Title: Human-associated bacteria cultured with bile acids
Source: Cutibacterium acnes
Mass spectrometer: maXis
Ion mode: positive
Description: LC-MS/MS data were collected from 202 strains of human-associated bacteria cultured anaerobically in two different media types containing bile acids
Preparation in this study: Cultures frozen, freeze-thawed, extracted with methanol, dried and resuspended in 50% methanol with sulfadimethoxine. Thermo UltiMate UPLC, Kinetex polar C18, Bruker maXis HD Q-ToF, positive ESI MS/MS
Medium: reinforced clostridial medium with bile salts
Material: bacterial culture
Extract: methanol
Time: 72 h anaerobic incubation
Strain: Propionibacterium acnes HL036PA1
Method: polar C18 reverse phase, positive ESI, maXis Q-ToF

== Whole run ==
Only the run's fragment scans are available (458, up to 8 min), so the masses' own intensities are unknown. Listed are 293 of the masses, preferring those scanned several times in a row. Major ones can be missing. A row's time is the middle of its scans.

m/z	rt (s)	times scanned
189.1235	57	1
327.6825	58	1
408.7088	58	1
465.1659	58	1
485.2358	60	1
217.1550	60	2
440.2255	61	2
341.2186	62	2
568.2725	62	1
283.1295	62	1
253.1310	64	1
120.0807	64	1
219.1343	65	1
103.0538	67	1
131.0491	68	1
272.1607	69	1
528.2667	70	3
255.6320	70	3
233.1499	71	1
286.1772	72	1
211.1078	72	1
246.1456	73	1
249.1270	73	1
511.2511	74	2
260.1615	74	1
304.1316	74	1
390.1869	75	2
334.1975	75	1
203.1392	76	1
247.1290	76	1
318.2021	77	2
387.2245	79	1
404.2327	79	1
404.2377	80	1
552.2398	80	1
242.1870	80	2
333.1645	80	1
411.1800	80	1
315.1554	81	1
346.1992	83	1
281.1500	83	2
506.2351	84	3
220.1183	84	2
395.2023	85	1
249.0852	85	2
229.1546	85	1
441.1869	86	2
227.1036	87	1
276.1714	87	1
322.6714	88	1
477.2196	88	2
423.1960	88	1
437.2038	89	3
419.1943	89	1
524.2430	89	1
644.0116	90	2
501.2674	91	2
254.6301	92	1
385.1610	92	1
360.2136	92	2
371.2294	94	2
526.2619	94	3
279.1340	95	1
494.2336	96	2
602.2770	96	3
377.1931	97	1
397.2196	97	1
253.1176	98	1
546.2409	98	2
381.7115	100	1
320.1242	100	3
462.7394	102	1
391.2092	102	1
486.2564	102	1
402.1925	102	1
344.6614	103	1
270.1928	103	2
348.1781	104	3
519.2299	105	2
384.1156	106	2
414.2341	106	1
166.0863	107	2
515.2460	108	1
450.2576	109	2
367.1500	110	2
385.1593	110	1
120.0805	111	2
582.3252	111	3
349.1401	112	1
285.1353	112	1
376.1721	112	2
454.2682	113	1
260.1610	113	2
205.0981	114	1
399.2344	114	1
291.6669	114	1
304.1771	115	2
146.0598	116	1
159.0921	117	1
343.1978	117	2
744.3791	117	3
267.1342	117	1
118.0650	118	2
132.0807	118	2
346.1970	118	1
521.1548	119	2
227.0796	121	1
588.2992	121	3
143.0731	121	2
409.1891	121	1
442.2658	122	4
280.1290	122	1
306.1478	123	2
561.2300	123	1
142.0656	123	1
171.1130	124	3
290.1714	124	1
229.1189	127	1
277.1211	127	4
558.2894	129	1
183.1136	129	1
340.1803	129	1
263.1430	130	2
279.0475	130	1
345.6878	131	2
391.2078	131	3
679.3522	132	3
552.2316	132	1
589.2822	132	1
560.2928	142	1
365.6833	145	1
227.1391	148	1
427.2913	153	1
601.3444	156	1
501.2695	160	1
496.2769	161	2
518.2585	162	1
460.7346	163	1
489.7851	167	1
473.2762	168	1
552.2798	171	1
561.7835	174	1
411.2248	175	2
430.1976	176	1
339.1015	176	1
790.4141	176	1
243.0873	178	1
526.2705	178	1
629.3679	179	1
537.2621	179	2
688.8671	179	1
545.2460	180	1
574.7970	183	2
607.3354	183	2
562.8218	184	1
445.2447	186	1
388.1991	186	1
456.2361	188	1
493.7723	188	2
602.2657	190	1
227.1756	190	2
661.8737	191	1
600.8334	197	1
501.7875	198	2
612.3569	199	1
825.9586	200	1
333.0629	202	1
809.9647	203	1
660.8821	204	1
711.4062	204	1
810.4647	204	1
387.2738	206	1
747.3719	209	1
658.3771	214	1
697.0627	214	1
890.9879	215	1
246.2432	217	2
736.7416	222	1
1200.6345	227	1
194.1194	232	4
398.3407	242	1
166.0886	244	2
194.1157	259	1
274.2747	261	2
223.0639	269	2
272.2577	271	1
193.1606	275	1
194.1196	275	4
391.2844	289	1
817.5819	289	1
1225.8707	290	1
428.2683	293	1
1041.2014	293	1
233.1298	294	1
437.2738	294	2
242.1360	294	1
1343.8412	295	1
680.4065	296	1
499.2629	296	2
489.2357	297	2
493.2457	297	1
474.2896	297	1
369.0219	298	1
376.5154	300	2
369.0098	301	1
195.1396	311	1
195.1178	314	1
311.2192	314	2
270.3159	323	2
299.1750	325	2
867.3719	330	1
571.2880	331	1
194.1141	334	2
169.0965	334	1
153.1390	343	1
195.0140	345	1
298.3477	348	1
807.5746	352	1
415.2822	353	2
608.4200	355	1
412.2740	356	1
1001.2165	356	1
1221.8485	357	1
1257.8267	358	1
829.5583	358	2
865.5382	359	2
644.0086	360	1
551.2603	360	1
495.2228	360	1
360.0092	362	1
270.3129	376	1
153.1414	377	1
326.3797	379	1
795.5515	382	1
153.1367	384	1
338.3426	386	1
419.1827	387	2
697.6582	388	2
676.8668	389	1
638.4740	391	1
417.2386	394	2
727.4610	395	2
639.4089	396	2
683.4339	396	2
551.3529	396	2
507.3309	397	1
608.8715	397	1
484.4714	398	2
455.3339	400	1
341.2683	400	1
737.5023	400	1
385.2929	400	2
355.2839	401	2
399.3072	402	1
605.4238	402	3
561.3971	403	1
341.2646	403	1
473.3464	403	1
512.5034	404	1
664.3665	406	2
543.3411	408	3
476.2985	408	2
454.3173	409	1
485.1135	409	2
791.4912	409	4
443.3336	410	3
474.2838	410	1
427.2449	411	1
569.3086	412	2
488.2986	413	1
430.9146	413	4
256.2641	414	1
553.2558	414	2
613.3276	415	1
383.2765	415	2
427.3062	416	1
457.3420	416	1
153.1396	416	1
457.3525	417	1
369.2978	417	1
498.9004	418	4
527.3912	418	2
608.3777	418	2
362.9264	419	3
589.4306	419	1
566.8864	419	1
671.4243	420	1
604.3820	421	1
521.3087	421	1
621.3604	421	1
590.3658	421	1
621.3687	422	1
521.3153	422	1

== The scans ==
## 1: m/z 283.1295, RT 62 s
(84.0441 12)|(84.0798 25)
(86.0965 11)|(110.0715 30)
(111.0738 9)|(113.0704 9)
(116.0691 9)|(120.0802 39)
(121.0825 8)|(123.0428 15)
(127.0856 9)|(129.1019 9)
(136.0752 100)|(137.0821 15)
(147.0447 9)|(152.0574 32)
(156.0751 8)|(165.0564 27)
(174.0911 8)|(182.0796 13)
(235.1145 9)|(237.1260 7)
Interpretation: Tentatively Thr-Tyr, CC(O)C(N)C(=O)NC(Cc1ccc(O)cc1)C(=O)O or a related isomer (C13H18N2O5, [M+H]+). Estimated probability 0.51.
Ranked candidates for C13H18N2O5 [M+H]+: 0.40 Thr-Tyr, CC(O)C(N)C(=O)NC(Cc1ccc(O)cc1)C(=O)O; 0.60 other
Annotated peaks: 84.0441 C4H6NO+; 84.0798 C5H10N+; 86.0965 C5H12N+; 113.0704 C5H9N2O+; 120.0802 C8H10N+; 127.0856 C6H11N2O+; 129.1019 C6H13N2O+; 136.0752 C8H10NO+; 147.0447 C9H7O2+; 152.0574 C7H8N2O2+•; 165.0564 C12H7N+•; 174.0911 C11H12NO+

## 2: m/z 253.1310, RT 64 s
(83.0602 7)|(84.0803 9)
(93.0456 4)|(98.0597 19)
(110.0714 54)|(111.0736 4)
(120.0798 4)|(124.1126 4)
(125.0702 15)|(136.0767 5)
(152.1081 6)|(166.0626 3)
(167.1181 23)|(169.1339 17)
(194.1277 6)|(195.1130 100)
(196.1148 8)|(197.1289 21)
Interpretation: Tentatively Pro-His, O=C(O)C(Cc1cnc[nH]1)NC(=O)C1CCCN1 or a related isomer (C11H16N4O3, [M+H]+). Estimated probability 0.51. Class: Carboxylic acids and derivatives.
Ranked candidates for C11H16N4O3 [M+H]+: 0.39 Pro-His, O=C(O)C(Cc1cnc[nH]1)NC(=O)C1CCCN1; 0.06 Histidylproline, NC(Cc1c[nH]cn1)C(=O)N1CCCC1C(=O)O; 0.55 other
Annotated peaks: 83.0602 C4H7N2+; 84.0803 C5H10N+; 98.0597 C5H8NO+; 110.0714 C5H8N3+; 125.0702 C6H9N2O+; 167.1181 C9H15N2O+ (C2H2N2O2 lost); 169.1339 C9H17N2O+ (C2N2O2 lost); 194.1277 C10H16N3O+ (CHNO2 lost); 195.1130 C10H15N2O2+ (CH2N2O lost); 197.1289 C10H17N2O2+ (CN2O lost)

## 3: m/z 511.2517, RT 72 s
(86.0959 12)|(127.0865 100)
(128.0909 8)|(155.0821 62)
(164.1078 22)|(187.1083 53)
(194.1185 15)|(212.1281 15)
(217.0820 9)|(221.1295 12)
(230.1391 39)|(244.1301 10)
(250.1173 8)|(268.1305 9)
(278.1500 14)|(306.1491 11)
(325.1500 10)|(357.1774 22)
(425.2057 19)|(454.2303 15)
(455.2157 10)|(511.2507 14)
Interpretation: Tentatively CC(NC(=O)C1CCCN1C(=O)CNC(=O)C1CC(O)CN1C(=O)C1CCCN1C(=O)CN)C(=O)O or a related isomer (C22H34N6O8, [M+H]+). Estimated probability 0.69.
Annotated peaks: 86.0959 C5H12N+; 127.0865 C6H11N2O+; 155.0821 C7H11N2O2+; 164.1078 C10H14NO+; 187.1083 C8H15N2O3+; 194.1185 C11H16NO2+; 212.1281 C11H18NO3+; 221.1295 C12H17N2O2+; 244.1301 C10H18N3O4+; 278.1500 C14H20N3O3+; 325.1500 C14H21N4O5+; 357.1774 C15H25N4O6+; 454.2303 C20H32N5O7+ (C2H3NO lost); 455.2157 C20H31N4O8+ (C2H4N2 lost); 511.2507 precursor

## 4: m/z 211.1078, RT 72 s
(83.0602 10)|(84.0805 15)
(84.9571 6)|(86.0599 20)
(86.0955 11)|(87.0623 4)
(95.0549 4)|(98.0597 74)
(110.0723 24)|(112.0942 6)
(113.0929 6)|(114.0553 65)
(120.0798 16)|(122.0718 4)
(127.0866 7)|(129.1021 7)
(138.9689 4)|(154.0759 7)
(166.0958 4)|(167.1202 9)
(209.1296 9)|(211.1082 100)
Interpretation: Tentatively Cyclic-Pro-hyp, O=C1C2CC(O)CN2C(=O)C2CCCN12 or a related isomer (C10H14N2O3, [M+H]+). Estimated probability 0.60. Class: Carboxylic acids and derivatives.
Annotated peaks: 83.0602 C4H7N2+; 84.0805 C5H10N+; 86.0599 C4H8NO+; 86.0955 C5H12N+; 98.0597 C5H8NO+; 114.0553 C5H8NO2+ (C5H7NO lost); 120.0798 C8H10N+ (C2H5NO3 lost); 127.0866 C6H11N2O+ (C4H4O2 lost); 129.1021 C6H13N2O+ (C4H2O2 lost); 211.1082 precursor

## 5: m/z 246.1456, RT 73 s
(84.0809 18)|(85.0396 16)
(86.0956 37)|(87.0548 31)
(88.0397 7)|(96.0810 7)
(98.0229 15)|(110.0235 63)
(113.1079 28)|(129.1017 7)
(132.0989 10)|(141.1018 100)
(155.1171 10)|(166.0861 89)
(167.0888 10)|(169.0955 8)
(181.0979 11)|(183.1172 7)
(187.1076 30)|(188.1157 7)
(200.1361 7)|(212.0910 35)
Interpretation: Tentatively Asn-Leu, CC(C)CC(NC(=O)C(N)CC(N)=O)C(=O)O or a related isomer (C10H19N3O4, [M+H]+). Estimated probability 0.52. Class: Carboxylic acids and derivatives.
Ranked candidates for C10H19N3O4 [M+H]+: 0.40 Asn-Leu, CC(C)CC(NC(=O)C(N)CC(N)=O)C(=O)O; 0.05 Asparaginyl-Isoleucine, CCC(C)C(NC(=O)C(N)CC(N)=O)C(=O)O; 0.55 other
Annotated peaks: 84.0809 C5H10N+; 85.0396 C3H5N2O+; 86.0956 C5H12N+; 87.0548 C3H7N2O+; 88.0397 C3H6NO2+; 96.0810 C6H10N+; 98.0229 C4H4NO2+; 110.0235 C5H4NO2+; 113.1079 C6H13N2+; 129.1017 C6H13N2O+; 141.1018 C7H13N2O+; 155.1171 C8H15N2O+ (C2H5NO3 lost); 166.0861 C9H12NO2+; 181.0979 C9H13N2O2+; 187.1076 C8H15N2O3+ (C2H5NO lost)

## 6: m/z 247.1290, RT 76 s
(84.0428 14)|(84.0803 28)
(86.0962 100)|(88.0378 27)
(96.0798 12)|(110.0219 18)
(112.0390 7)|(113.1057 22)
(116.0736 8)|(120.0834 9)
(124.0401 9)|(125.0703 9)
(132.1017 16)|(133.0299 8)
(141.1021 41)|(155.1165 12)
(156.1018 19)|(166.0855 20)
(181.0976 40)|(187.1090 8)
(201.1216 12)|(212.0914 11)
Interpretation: Tentatively aspartylleucine, CC(C)CC(NC(=O)C(N)CC(=O)O)C(=O)O or a related isomer (C10H18N2O5, [M+H]+). Estimated probability 0.57. Class: Carboxylic acids and derivatives.
Annotated peaks: 84.0803 C5H10N+; 86.0962 C5H12N+; 96.0798 C6H10N+; 112.0390 C5H6NO2+; 124.0401 C6H6NO2+; 125.0703 C6H9N2O+; 132.1017 C6H14NO2+; 141.1021 C7H13N2O+; 156.1018 C8H14NO2+ (C2H5NO3 lost); 166.0855 C9H12NO2+; 181.0976 C9H13N2O2+; 212.0914 C10H14NO4+ (H2O + NH3 lost)

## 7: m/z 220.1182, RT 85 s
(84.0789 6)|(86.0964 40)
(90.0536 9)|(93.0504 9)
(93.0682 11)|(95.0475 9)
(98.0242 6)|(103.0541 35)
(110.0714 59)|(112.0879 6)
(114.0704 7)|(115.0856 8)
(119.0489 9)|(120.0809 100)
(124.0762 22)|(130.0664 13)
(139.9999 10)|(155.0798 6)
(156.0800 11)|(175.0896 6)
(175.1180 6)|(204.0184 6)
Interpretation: Likely pantothenic acid, CC(C)(CO)C(O)C(=O)NCCC(=O)O (C9H17NO5, [M+H]+). A better scan would help confirm this. Estimated probability 0.83.
Ranked candidates for C9H17NO5 [M+H]+: 0.83 pantothenic acid, CC(C)(CO)C(O)C(=O)NCCC(=O)O; 0.17 other
Annotated peaks: 86.0964 C5H12N+; 98.0242 C4H4NO2+; 103.0541 C8H7+; 119.0489 C8H7O+; 120.0809 C8H10N+; 124.0762 C7H10NO+

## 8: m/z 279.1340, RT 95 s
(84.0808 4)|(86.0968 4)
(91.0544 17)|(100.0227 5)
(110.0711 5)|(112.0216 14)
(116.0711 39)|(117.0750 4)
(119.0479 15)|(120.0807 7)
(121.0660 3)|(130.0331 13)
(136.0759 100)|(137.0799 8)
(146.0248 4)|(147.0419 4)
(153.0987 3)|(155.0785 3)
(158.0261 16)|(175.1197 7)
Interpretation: tyrosyl-proline, NC(Cc1ccc(O)cc1)C(=O)N1CCCC1C(=O)O or a close isomer (C14H18N2O4, [M+H]+). Estimated probability 0.92.
Annotated peaks: 91.0544 C7H7+; 116.0711 C5H10NO2+; 120.0807 C8H10N+; 136.0759 C8H10NO+

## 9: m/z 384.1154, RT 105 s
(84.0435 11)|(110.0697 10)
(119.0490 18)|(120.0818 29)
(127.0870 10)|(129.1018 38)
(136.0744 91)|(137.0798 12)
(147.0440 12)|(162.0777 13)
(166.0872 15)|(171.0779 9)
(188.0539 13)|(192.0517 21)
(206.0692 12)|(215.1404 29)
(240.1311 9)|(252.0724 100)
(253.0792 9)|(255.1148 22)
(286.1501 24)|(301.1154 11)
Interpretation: Likely S-N6-succinyladenosine, O=C(O)CC(Nc1ncnc2c1ncn2C1OC(CO)C(O)C1O)C(=O)O (C14H17N5O8, [M+H]+). Estimated probability 0.78.
Ranked candidates for C14H17N5O8 [M+H]+: 0.78 S-N6-succinyladenosine, O=C(O)CC(Nc1ncnc2c1ncn2C1OC(CO)C(O)C1O)C(=O)O; 0.22 other
Annotated peaks: 84.0435 C4H6NO+; 119.0490 C8H7O+; 127.0870 C6H11N2O+; 129.1018 C6H13N2O+; 136.0744 C6H8N4+•; 147.0440 C9H7O2+; 162.0777 C7H8N5+; 166.0872 C9H12NO2+; 188.0539 C5H8N4O4+•; 192.0517 C7H6N5O2+; 206.0692 C10H10N2O3+•; 252.0724 C9H10N5O4+ (*n1cnc2c(NC(CC(=O)O)C(=O)O)ncnc21); 301.1154 C11H17N4O6+ (C3HNO2 lost)

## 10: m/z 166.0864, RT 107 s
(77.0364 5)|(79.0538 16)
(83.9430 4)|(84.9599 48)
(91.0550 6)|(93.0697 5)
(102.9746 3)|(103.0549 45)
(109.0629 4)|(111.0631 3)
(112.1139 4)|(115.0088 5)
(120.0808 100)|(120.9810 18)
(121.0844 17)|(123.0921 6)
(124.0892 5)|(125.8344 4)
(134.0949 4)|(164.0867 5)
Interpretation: Likely Phenylalanine, NC(Cc1ccccc1)C(=O)O (C9H11NO2, [M+H]+). Estimated probability 0.86. Class: Carboxylic acids and derivatives.
Ranked candidates for C9H11NO2 [M+H]+: 0.86 Phenylalanine, NC(Cc1ccccc1)C(=O)O; 0.14 other
Annotated peaks: 79.0538 C6H7+ (*c1ccccc1); 91.0550 C7H7+ benzyl/tropylium; 93.0697 C7H9+ (*Cc1ccccc1); 103.0549 C8H7+ (CH5NO2 lost); 120.0808 C8H10N+ phenylalanine immonium

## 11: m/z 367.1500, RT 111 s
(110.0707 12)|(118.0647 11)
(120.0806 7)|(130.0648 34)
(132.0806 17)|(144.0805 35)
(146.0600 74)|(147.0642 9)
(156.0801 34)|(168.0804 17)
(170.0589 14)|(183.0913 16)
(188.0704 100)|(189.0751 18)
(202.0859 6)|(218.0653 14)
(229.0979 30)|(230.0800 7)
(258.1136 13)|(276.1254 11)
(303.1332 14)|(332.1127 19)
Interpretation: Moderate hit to 1-beta-D-Glucopyranosyl-L-tryptophan, NC(Cc1cn(C2OC(CO)C(O)C(O)C2O)c2ccccc12)C(=O)O; C17H22N2O7 as [M+H]+. The formula is firmer than the structure.
Annotated peaks: 118.0647 C8H8N+; 130.0648 C9H8N+; 132.0806 C9H10N+; 144.0805 C10H10N+; 146.0600 C9H8NO+; 156.0801 C11H10N+; 168.0804 C12H10N+; 183.0913 C12H11N2+; 188.0704 C11H10NO2+; 202.0859 C12H12NO2+; 218.0653 C8H12NO6+; 229.0979 C13H13N2O2+; 230.0800 C13H12NO3+; 258.1136 C15H16NO3+; 303.1332 C16H19N2O4+ (CH2O2 + H2O lost); 332.1127 C17H18NO6+ (H2O + NH3 lost)

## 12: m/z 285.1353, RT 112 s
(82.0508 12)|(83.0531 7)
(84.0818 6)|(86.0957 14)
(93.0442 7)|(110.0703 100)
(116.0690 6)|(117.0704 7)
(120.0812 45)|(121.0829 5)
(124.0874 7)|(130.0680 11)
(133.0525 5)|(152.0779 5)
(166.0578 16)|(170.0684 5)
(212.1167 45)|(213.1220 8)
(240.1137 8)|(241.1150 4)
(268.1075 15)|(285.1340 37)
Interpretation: Tentatively CYCLO(-HIS-PHE), O=C1NC(Cc2cnc[nH]2)C(=O)NC1Cc1ccccc1 or a related isomer (C15H16N4O2, [M+H]+). Estimated probability 0.64.
Annotated peaks: 86.0957 C5H12N+; 93.0442 C5H5N2+; 110.0703 C5H8N3+; 117.0704 C9H9+; 120.0812 C8H10N+; 124.0874 C6H10N3+; 240.1137 C14H14N3O+ (CH3NO lost); 268.1075 C15H14N3O2+ (NH3 lost); 285.1340 precursor

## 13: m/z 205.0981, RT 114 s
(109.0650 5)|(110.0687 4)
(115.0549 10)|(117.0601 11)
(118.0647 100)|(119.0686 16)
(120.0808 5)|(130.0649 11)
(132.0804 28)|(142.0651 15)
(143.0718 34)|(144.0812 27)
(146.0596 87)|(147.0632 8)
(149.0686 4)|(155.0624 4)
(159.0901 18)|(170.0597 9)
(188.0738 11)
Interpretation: C11H12N2O2, seen as [M+H]+. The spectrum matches Tryptophan, NC(Cc1c[nH]c2ccccc12)C(=O)O (MSI level 2).
Annotated peaks: 115.0549 C9H7+ (C2H6N2O2 lost); 118.0647 C8H8N+ (*c1c[nH]c2ccccc12); 130.0649 C9H8N+ indolylmethyl (quinolinium); 132.0804 C9H10N+ (*Cc1c[nH]c2ccccc12); 142.0651 C10H8N+ (CH5NO2 lost); 144.0812 C10H10N+ (CH3NO2 lost); 146.0596 C9H8NO+ (C2H5NO lost); 170.0597 C11H8NO+ (H2O + NH3 lost)

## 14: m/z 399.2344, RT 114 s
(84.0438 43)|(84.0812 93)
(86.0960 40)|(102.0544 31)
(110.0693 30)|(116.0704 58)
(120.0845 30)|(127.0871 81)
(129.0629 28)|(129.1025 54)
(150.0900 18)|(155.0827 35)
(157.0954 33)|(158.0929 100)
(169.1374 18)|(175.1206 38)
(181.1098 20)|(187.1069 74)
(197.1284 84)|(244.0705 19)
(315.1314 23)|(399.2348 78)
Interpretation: Tentatively Pyroglutamylisoleucylarginine, CCC(C)C(NC(=O)C1CCC(=O)N1)C(=O)NC(CCCN=C(N)N)C(=O)O or a related isomer (C17H30N6O5, [M+H]+). A better scan would help confirm this. Estimated probability 0.54.
Ranked candidates for C17H30N6O5 [M+H]+: 0.12 Pyroglutamylisoleucylarginine, CCC(C)C(NC(=O)C1CCC(=O)N1)C(=O)NC(CCCN=C(N)N)C(=O)O; 0.08 CC(C)CC(NC(=O)C1CCC(=O)N1)C(=O)NC(CCCN=C(N)N)C(=O)O; 0.80 other
Annotated peaks: 84.0438 C4H6NO+; 84.0812 C5H10N+; 86.0960 C5H12N+; 102.0544 C4H8NO2+; 116.0704 C5H10NO2+; 127.0871 C6H11N2O+; 129.1025 C6H13N2O+; 150.0900 C7H10N4+•; 158.0929 C6H12N3O2+; 181.1098 C10H15NO2+•; 187.1069 C8H15N2O3+; 197.1284 C10H17N2O2+; 399.2348 precursor

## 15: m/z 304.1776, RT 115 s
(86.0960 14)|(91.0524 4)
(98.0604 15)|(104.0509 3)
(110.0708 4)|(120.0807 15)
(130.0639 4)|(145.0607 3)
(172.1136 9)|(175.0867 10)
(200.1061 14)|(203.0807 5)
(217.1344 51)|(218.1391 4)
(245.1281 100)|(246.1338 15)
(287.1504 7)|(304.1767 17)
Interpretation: [M+H]+ of C15H21N5O2; probably N=C(N)NCCCC1NC(=O)C(Cc2ccccc2)NC1=O or a near isomer. Estimated probability 0.74.
Annotated peaks: 86.0960 C5H12N+; 98.0604 C5H8NO+; 120.0807 C8H10N+; 175.0867 C10H11N2O+; 200.1061 C13H14NO+; 203.0807 C11H11N2O2+; 217.1344 C13H17N2O+ (C2H5N3O lost); 245.1281 C14H17N2O2+ (CH5N3 lost); 287.1504 C15H19N4O2+ (NH3 lost); 304.1767 precursor

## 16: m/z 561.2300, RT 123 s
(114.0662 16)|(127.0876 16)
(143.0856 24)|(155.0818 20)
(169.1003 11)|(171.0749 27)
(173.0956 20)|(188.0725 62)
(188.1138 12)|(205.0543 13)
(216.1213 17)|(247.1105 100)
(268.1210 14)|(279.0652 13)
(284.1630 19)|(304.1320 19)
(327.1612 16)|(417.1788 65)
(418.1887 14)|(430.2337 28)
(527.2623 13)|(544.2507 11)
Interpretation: [M+NH4]+ of C23H34N3O10P; probably phosphoramidon, CC(C)CC(NP(=O)(O)OC1OC(C)C(O)C(O)C1O)C(=O)NC(Cc1c[nH]c2ccccc12)C(=O)O or a near isomer. A better scan would help confirm this. Estimated probability 0.78.
Ranked candidates for C23H34N3O10P [M+NH4]+: 0.40 phosphoramidon, CC(C)CC(NP(=O)(O)OC1OC(C)C(O)C(O)C1O)C(=O)NC(Cc1c[nH]c2ccccc12)C(=O)O; 0.60 other
Annotated peaks: 114.0662 C4H8N3O+; 143.0856 C11H11+; 155.0818 C7H11N2O2+; 169.1003 C13H13+; 327.1612 C16H26NO4P+•; 418.1887 C21H29N3O4P+

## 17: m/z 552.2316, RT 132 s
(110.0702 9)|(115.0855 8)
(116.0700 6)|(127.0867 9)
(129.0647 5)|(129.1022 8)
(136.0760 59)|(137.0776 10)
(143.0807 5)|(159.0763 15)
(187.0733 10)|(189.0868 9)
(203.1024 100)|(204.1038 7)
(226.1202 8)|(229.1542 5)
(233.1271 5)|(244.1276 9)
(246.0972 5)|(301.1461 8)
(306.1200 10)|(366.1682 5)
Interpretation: Tentatively CC(NC(=O)C(N)CC(=O)O)C(=O)NC(Cc1ccc(O)cc1)C(=O)N1CCCC1C(=O)NC(CO)C(=O)O or a related isomer (C24H33N5O10, [M+H]+). Estimated probability 0.50.
Ranked candidates for C24H33N5O10 [M+H]+: 0.07 CC(NC(=O)C(N)CC(=O)O)C(=O)NC(Cc1ccc(O)cc1)C(=O)N1CCCC1C(=O)NC(CO)C(=O)O; 0.03 NCC(=O)NC(CCC(=O)O)C(=O)NC(Cc1ccc(O)cc1)C(=O)N1CCCC1C(=O)NC(CO)C(=O)O (in silico); 0.90 other
Annotated peaks: 116.0700 C5H10NO2+; 127.0867 C6H11N2O+; 129.1022 C6H13N2O+; 136.0760 C8H10NO+; 143.0807 C6H11N2O2+; 159.0763 C6H11N2O3+; 189.0868 C7H13N2O4+; 203.1024 C8H15N2O4+; 229.1542 C11H21N2O3+

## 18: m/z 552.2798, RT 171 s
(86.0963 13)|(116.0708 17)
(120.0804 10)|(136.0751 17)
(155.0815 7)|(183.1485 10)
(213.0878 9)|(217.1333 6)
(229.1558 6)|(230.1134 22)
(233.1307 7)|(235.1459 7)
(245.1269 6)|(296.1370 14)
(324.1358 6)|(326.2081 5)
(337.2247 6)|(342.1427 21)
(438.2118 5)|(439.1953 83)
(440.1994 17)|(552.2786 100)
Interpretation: Tentatively CCC(C)C(NC(=O)C1CCCN1C(=O)C(Cc1ccccc1)NC(=O)C1CCCN1C(=O)CN)C(=O)O or a related isomer (C27H39N5O6, [M+Na]+). Estimated probability 0.51.
Ranked candidates for C27H39N5O6 [M+Na]+: 0.11 CCC(C)C(NC(=O)C1CCCN1C(=O)C(Cc1ccccc1)NC(=O)C1CCCN1C(=O)CN)C(=O)O; 0.05 CC(C)CC(NC(=O)C1CCCN1C(=O)C(Cc1ccccc1)NC(=O)C1CCCN1C(=O)CN)C(=O)O; 0.84 other
Annotated peaks: 86.0963 C5H12N+; 116.0708 C5H10NO2+; 120.0804 C8H10N+; 136.0751 C8H10NO+; 155.0815 C7H11N2O2+; 183.1485 C10H19N2O+; 217.1333 C13H17N2O+; 230.1134 C9H16N3O4+; 552.2786 precursor

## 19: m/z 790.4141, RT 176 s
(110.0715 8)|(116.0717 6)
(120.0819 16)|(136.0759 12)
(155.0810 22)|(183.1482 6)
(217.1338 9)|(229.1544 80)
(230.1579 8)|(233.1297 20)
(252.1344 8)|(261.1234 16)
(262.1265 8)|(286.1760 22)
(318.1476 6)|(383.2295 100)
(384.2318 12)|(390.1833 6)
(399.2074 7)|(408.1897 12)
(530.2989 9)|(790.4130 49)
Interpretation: [M+H]+ of C41H55N7O9; probably CCC(C)C(NC(=O)C1CCCN1C(=O)CNC(=O)C1CCCN1C(=O)C(Cc1ccccc1)NC(=O)C1CCCN1C(=O)C(N)Cc1ccc(O)cc1)C(=O)O or a near isomer. Estimated probability 0.71.
Annotated peaks: 110.0715 C5H8N3+; 136.0759 C8H10NO+; 155.0810 C7H11N2O2+; 217.1338 C13H17N2O+; 229.1544 C11H21N2O3+; 233.1297 C13H17N2O2+; 252.1344 C12H18N3O3+; 261.1234 C14H17N2O3+; 262.1265 C7H16N7O4+; 790.4130 precursor

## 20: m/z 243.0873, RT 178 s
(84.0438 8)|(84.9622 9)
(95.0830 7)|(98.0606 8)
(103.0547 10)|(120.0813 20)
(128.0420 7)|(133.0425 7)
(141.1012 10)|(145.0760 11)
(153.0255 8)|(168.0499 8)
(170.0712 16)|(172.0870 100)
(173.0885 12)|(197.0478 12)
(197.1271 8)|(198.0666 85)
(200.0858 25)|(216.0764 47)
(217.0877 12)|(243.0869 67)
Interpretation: Formula C12H10N4O2, ion [M+H]+. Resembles lumichrome (Cc1cc2nc3[nH]c(=O)[nH]c(=O)c3nc2cc1C) but not peak for peak; possibly an isomer.
Annotated peaks: 145.0760 C9H9N2+ (C3H2N2O2 lost); 170.0712 C10H8N3+ (C2H3NO2 lost); 172.0870 C10H10N3+ (C2HNO2 lost); 198.0666 C11H8N3O+ (CH3NO lost); 216.0764 C11H10N3O2+ (HCN lost); 243.0869 precursor

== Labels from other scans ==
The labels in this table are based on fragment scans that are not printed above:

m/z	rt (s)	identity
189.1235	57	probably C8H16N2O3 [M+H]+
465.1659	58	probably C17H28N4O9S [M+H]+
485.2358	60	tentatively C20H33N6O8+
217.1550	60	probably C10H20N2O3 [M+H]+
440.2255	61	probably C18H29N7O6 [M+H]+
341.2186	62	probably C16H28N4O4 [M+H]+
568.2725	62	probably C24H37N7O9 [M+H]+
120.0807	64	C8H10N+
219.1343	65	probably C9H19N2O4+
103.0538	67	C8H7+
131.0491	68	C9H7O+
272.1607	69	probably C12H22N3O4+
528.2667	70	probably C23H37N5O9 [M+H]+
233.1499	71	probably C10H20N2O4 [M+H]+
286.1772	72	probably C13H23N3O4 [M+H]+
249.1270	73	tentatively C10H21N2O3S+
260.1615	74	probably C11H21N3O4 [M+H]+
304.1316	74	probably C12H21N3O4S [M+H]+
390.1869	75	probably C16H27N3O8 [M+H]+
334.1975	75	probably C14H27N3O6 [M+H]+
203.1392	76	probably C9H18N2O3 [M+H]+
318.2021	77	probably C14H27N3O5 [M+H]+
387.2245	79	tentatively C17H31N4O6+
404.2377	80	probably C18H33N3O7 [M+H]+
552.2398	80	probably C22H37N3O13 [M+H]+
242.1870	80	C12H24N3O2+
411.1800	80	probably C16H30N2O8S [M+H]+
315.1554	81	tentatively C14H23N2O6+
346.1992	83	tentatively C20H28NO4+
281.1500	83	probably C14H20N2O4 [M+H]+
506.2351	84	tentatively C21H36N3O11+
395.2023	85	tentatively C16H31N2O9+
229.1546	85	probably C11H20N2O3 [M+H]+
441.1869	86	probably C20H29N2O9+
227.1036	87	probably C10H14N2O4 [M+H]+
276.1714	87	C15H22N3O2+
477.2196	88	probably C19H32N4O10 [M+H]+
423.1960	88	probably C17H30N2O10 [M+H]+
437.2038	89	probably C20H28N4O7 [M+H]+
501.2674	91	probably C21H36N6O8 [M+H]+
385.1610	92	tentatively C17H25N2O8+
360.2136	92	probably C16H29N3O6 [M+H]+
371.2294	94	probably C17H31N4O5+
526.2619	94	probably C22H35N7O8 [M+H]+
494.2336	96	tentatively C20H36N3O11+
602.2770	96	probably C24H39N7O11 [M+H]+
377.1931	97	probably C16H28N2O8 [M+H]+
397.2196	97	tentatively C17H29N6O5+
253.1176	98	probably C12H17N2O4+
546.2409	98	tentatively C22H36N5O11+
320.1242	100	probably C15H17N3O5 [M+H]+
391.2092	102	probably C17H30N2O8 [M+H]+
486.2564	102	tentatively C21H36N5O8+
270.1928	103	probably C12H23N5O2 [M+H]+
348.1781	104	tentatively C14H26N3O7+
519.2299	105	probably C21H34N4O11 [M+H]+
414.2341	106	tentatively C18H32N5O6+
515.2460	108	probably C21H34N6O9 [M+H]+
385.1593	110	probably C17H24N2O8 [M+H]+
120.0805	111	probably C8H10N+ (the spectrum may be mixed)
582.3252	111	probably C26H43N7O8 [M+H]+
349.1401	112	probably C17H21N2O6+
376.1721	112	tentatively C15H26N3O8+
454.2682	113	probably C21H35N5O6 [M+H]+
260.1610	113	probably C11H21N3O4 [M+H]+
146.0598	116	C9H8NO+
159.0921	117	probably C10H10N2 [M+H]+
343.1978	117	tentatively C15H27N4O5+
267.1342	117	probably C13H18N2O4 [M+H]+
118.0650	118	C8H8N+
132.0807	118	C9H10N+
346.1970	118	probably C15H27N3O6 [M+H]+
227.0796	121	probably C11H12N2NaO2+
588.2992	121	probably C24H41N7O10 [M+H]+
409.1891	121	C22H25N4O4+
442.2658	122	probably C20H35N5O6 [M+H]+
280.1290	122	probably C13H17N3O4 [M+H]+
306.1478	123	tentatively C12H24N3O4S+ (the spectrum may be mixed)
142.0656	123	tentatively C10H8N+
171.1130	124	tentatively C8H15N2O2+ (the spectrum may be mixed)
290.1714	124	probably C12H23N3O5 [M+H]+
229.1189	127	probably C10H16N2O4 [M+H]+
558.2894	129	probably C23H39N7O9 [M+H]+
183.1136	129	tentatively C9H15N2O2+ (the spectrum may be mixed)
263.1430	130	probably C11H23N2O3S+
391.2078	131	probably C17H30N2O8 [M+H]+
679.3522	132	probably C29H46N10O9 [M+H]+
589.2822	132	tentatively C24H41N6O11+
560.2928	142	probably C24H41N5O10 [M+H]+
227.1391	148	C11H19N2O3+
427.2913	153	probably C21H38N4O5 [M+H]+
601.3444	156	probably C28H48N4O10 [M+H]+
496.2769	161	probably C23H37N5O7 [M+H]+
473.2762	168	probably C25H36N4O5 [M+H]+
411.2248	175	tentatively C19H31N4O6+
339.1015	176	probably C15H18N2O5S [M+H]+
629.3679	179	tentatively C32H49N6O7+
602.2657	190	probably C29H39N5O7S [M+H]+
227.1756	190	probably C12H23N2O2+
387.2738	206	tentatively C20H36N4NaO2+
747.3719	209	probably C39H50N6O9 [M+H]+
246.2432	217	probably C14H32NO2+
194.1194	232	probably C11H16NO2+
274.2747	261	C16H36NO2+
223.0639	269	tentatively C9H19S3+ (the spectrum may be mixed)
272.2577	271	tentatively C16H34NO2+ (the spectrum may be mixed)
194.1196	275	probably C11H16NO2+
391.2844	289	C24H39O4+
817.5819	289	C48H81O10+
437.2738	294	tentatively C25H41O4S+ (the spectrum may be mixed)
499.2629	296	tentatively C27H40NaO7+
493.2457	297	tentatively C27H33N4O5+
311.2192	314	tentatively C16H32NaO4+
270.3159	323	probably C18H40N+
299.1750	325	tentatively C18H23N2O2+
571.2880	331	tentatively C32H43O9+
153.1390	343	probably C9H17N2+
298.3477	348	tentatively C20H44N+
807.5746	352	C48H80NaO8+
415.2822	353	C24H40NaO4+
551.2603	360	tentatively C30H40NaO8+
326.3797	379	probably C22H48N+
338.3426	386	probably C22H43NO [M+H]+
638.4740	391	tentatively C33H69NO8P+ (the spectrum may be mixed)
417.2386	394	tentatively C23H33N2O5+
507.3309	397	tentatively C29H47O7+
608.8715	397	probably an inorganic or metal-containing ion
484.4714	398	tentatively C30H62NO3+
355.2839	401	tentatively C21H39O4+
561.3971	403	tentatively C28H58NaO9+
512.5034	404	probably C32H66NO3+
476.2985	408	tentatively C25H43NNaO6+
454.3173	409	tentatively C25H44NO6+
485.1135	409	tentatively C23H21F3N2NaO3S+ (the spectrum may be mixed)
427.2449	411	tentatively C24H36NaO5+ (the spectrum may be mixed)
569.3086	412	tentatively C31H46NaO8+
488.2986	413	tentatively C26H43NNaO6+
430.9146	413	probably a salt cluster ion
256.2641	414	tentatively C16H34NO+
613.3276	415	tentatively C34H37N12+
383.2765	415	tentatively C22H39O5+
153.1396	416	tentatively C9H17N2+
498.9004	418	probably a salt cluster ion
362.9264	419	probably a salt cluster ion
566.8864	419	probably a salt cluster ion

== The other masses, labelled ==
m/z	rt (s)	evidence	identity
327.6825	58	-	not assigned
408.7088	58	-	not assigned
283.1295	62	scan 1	tentatively Thr-Tyr or an isomer, C13H18N2O5 [M+H]+
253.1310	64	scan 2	tentatively Pro-His or an isomer, C11H16N4O3 [M+H]+
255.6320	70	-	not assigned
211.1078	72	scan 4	tentatively Cyclic-Pro-hyp or an isomer, C10H14N2O3 [M+H]+
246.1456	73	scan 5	tentatively Asn-Leu or an isomer, C10H19N3O4 [M+H]+
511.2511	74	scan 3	tentatively CC(NC(=O)C1CCCN1C(=O)CNC(=O)C1CC(O)CN1C(=O)C1CCCN1C(=O)CN)C(=O)O or an isomer, C22H34N6O8 [M+H]+
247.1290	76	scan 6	tentatively aspartylleucine or an isomer, C10H18N2O5 [M+H]+
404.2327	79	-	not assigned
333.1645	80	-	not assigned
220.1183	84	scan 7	likely pantothenic acid, C9H17NO5 [M+H]+
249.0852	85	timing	probably [M+Na]+ of the molecule that gives 227.1036 (C10H14N2O4)
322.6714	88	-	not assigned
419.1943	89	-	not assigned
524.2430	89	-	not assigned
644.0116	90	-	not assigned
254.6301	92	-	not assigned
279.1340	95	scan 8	tyrosyl-proline or an isomer, C14H18N2O4 [M+H]+
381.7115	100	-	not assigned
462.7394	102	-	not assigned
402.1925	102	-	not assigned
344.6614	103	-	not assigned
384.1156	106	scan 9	likely S-N6-succinyladenosine, C14H17N5O8 [M+H]+
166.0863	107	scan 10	likely Phenylalanine, C9H11NO2 [M+H]+
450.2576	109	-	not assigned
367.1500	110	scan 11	tentatively 1-beta-D-Glucopyranosyl-L-tryptophan or an isomer, C17H22N2O7 [M+H]+
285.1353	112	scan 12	tentatively CYCLO(-HIS-PHE) or an isomer, C15H16N4O2 [M+H]+
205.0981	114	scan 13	putatively Tryptophan, C11H12N2O2 [M+H]+
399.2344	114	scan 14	tentatively Pyroglutamylisoleucylarginine or an isomer, C17H30N6O5 [M+H]+
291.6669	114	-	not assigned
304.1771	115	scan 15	likely N=C(N)NCCCC1NC(=O)C(Cc2ccccc2)NC1=O or an isomer, C15H21N5O2 [M+H]+
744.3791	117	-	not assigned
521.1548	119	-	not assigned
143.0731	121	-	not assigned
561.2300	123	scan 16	likely phosphoramidon or an isomer, C23H34N3O10P [M+NH4]+
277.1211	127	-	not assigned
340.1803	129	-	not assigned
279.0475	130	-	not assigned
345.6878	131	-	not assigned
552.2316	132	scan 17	tentatively CC(NC(=O)C(N)CC(=O)O)C(=O)NC(Cc1ccc(O)cc1)C(=O)N1CCCC1C(=O)NC(CO)C(=O)O or an isomer, C24H33N5O10 [M+H]+
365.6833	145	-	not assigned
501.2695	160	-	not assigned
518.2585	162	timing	probably [M+Na]+ of the molecule that gives 496.2769 (C23H37N5O7)
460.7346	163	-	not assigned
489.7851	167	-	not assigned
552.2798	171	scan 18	tentatively CCC(C)C(NC(=O)C1CCCN1C(=O)C(Cc1ccccc1)NC(=O)C1CCCN1C(=O)CN)C(=O)O or an isomer, C27H39N5O6 [M+Na]+
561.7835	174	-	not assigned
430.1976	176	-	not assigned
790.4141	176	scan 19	likely CCC(C)C(NC(=O)C1CCCN1C(=O)CNC(=O)C1CCCN1C(=O)C(Cc1ccccc1)NC(=O)C1CCCN1C(=O)C(N)Cc1ccc(O)cc1)C(=O)O or an isomer, C41H55N7O9 [M+H]+
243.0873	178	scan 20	tentatively lumichrome or an isomer, C12H10N4O2 [M+H]+
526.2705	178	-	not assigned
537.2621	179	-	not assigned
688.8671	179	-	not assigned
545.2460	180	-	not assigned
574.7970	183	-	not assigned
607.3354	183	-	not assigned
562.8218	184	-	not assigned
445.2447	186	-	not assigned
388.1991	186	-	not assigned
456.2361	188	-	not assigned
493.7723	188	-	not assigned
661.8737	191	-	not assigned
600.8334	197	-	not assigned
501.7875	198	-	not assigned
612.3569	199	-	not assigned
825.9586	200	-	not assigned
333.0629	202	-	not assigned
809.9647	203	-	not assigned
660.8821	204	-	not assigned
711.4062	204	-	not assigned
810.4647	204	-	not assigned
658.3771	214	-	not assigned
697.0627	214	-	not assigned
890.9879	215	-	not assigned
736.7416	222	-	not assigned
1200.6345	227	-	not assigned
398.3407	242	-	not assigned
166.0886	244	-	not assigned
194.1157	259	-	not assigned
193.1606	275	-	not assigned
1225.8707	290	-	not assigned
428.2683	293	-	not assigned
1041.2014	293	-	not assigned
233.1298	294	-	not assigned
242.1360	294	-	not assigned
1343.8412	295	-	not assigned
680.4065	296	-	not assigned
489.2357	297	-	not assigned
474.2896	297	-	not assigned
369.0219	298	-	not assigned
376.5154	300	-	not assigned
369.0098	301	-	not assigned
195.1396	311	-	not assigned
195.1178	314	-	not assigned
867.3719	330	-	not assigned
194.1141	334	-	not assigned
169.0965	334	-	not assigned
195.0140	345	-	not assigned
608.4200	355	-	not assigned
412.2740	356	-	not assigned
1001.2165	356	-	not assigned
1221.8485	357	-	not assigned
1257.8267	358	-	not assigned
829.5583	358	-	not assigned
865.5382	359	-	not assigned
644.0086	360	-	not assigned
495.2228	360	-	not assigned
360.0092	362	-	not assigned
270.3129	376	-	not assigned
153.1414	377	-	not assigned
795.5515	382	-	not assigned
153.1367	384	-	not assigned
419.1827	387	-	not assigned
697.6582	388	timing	probably [2M+Na]+ of the molecule that gives 338.3426 (C22H43NO)
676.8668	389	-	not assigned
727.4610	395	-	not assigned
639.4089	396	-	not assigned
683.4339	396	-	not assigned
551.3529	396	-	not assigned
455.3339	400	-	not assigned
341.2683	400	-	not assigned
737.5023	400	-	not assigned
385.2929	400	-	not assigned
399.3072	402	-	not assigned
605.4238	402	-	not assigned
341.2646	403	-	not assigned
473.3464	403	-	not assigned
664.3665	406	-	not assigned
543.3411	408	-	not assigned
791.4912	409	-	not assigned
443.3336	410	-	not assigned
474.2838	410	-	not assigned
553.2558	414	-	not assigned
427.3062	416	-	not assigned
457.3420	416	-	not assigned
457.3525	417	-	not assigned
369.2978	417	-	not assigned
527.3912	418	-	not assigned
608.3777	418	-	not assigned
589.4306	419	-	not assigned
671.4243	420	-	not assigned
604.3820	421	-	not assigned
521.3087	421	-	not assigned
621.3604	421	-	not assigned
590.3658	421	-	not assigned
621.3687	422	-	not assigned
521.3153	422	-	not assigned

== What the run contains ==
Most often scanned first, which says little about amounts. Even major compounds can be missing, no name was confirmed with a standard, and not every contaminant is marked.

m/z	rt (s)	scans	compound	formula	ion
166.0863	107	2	likely Phenylalanine	C9H11NO2	[M+H]+
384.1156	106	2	likely S-N6-succinyladenosine	C14H17N5O8	[M+H]+
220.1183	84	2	likely pantothenic acid	C9H17NO5	[M+H]+
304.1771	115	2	likely N=C(N)NCCCC1NC(=O)C(Cc2ccccc2)NC1=O or an isomer	C15H21N5O2	[M+H]+
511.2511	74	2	tentatively CC(NC(=O)C1CCCN1C(=O)CNC(=O)C1CC(O)CN1C(=O)C1CCCN1C(=O)CN)C(=O)O or an isomer	C22H34N6O8	[M+H]+
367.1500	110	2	tentatively 1-beta-D-Glucopyranosyl-L-tryptophan or an isomer	C17H22N2O7	[M+H]+
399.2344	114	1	tentatively Pyroglutamylisoleucylarginine or an isomer	C17H30N6O5	[M+H]+
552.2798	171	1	tentatively CCC(C)C(NC(=O)C1CCCN1C(=O)C(Cc1ccccc1)NC(=O)C1CCCN1C(=O)CN)C(=O)O or an isomer	C27H39N5O6	[M+Na]+
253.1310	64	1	tentatively Pro-His or an isomer	C11H16N4O3	[M+H]+
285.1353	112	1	tentatively CYCLO(-HIS-PHE) or an isomer	C15H16N4O2	[M+H]+
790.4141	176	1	likely CCC(C)C(NC(=O)C1CCCN1C(=O)CNC(=O)C1CCCN1C(=O)C(Cc1ccccc1)NC(=O)C1CCCN1C(=O)C(N)Cc1ccc(O)cc1)C(=O)O or an isomer	C41H55N7O9	[M+H]+
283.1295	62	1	tentatively Thr-Tyr or an isomer	C13H18N2O5	[M+H]+
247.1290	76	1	tentatively aspartylleucine or an isomer	C10H18N2O5	[M+H]+
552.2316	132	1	tentatively CC(NC(=O)C(N)CC(=O)O)C(=O)NC(Cc1ccc(O)cc1)C(=O)N1CCCC1C(=O)NC(CO)C(=O)O or an isomer	C24H33N5O10	[M+H]+
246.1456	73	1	tentatively Asn-Leu or an isomer	C10H19N3O4	[M+H]+
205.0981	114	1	putatively Tryptophan	C11H12N2O2	[M+H]+
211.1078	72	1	tentatively Cyclic-Pro-hyp or an isomer	C10H14N2O3	[M+H]+
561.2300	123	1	likely phosphoramidon or an isomer	C23H34N3O10P	[M+NH4]+
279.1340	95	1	tyrosyl-proline or an isomer	C14H18N2O4	[M+H]+
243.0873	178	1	tentatively lumichrome or an isomer	C12H10N4O2	[M+H]+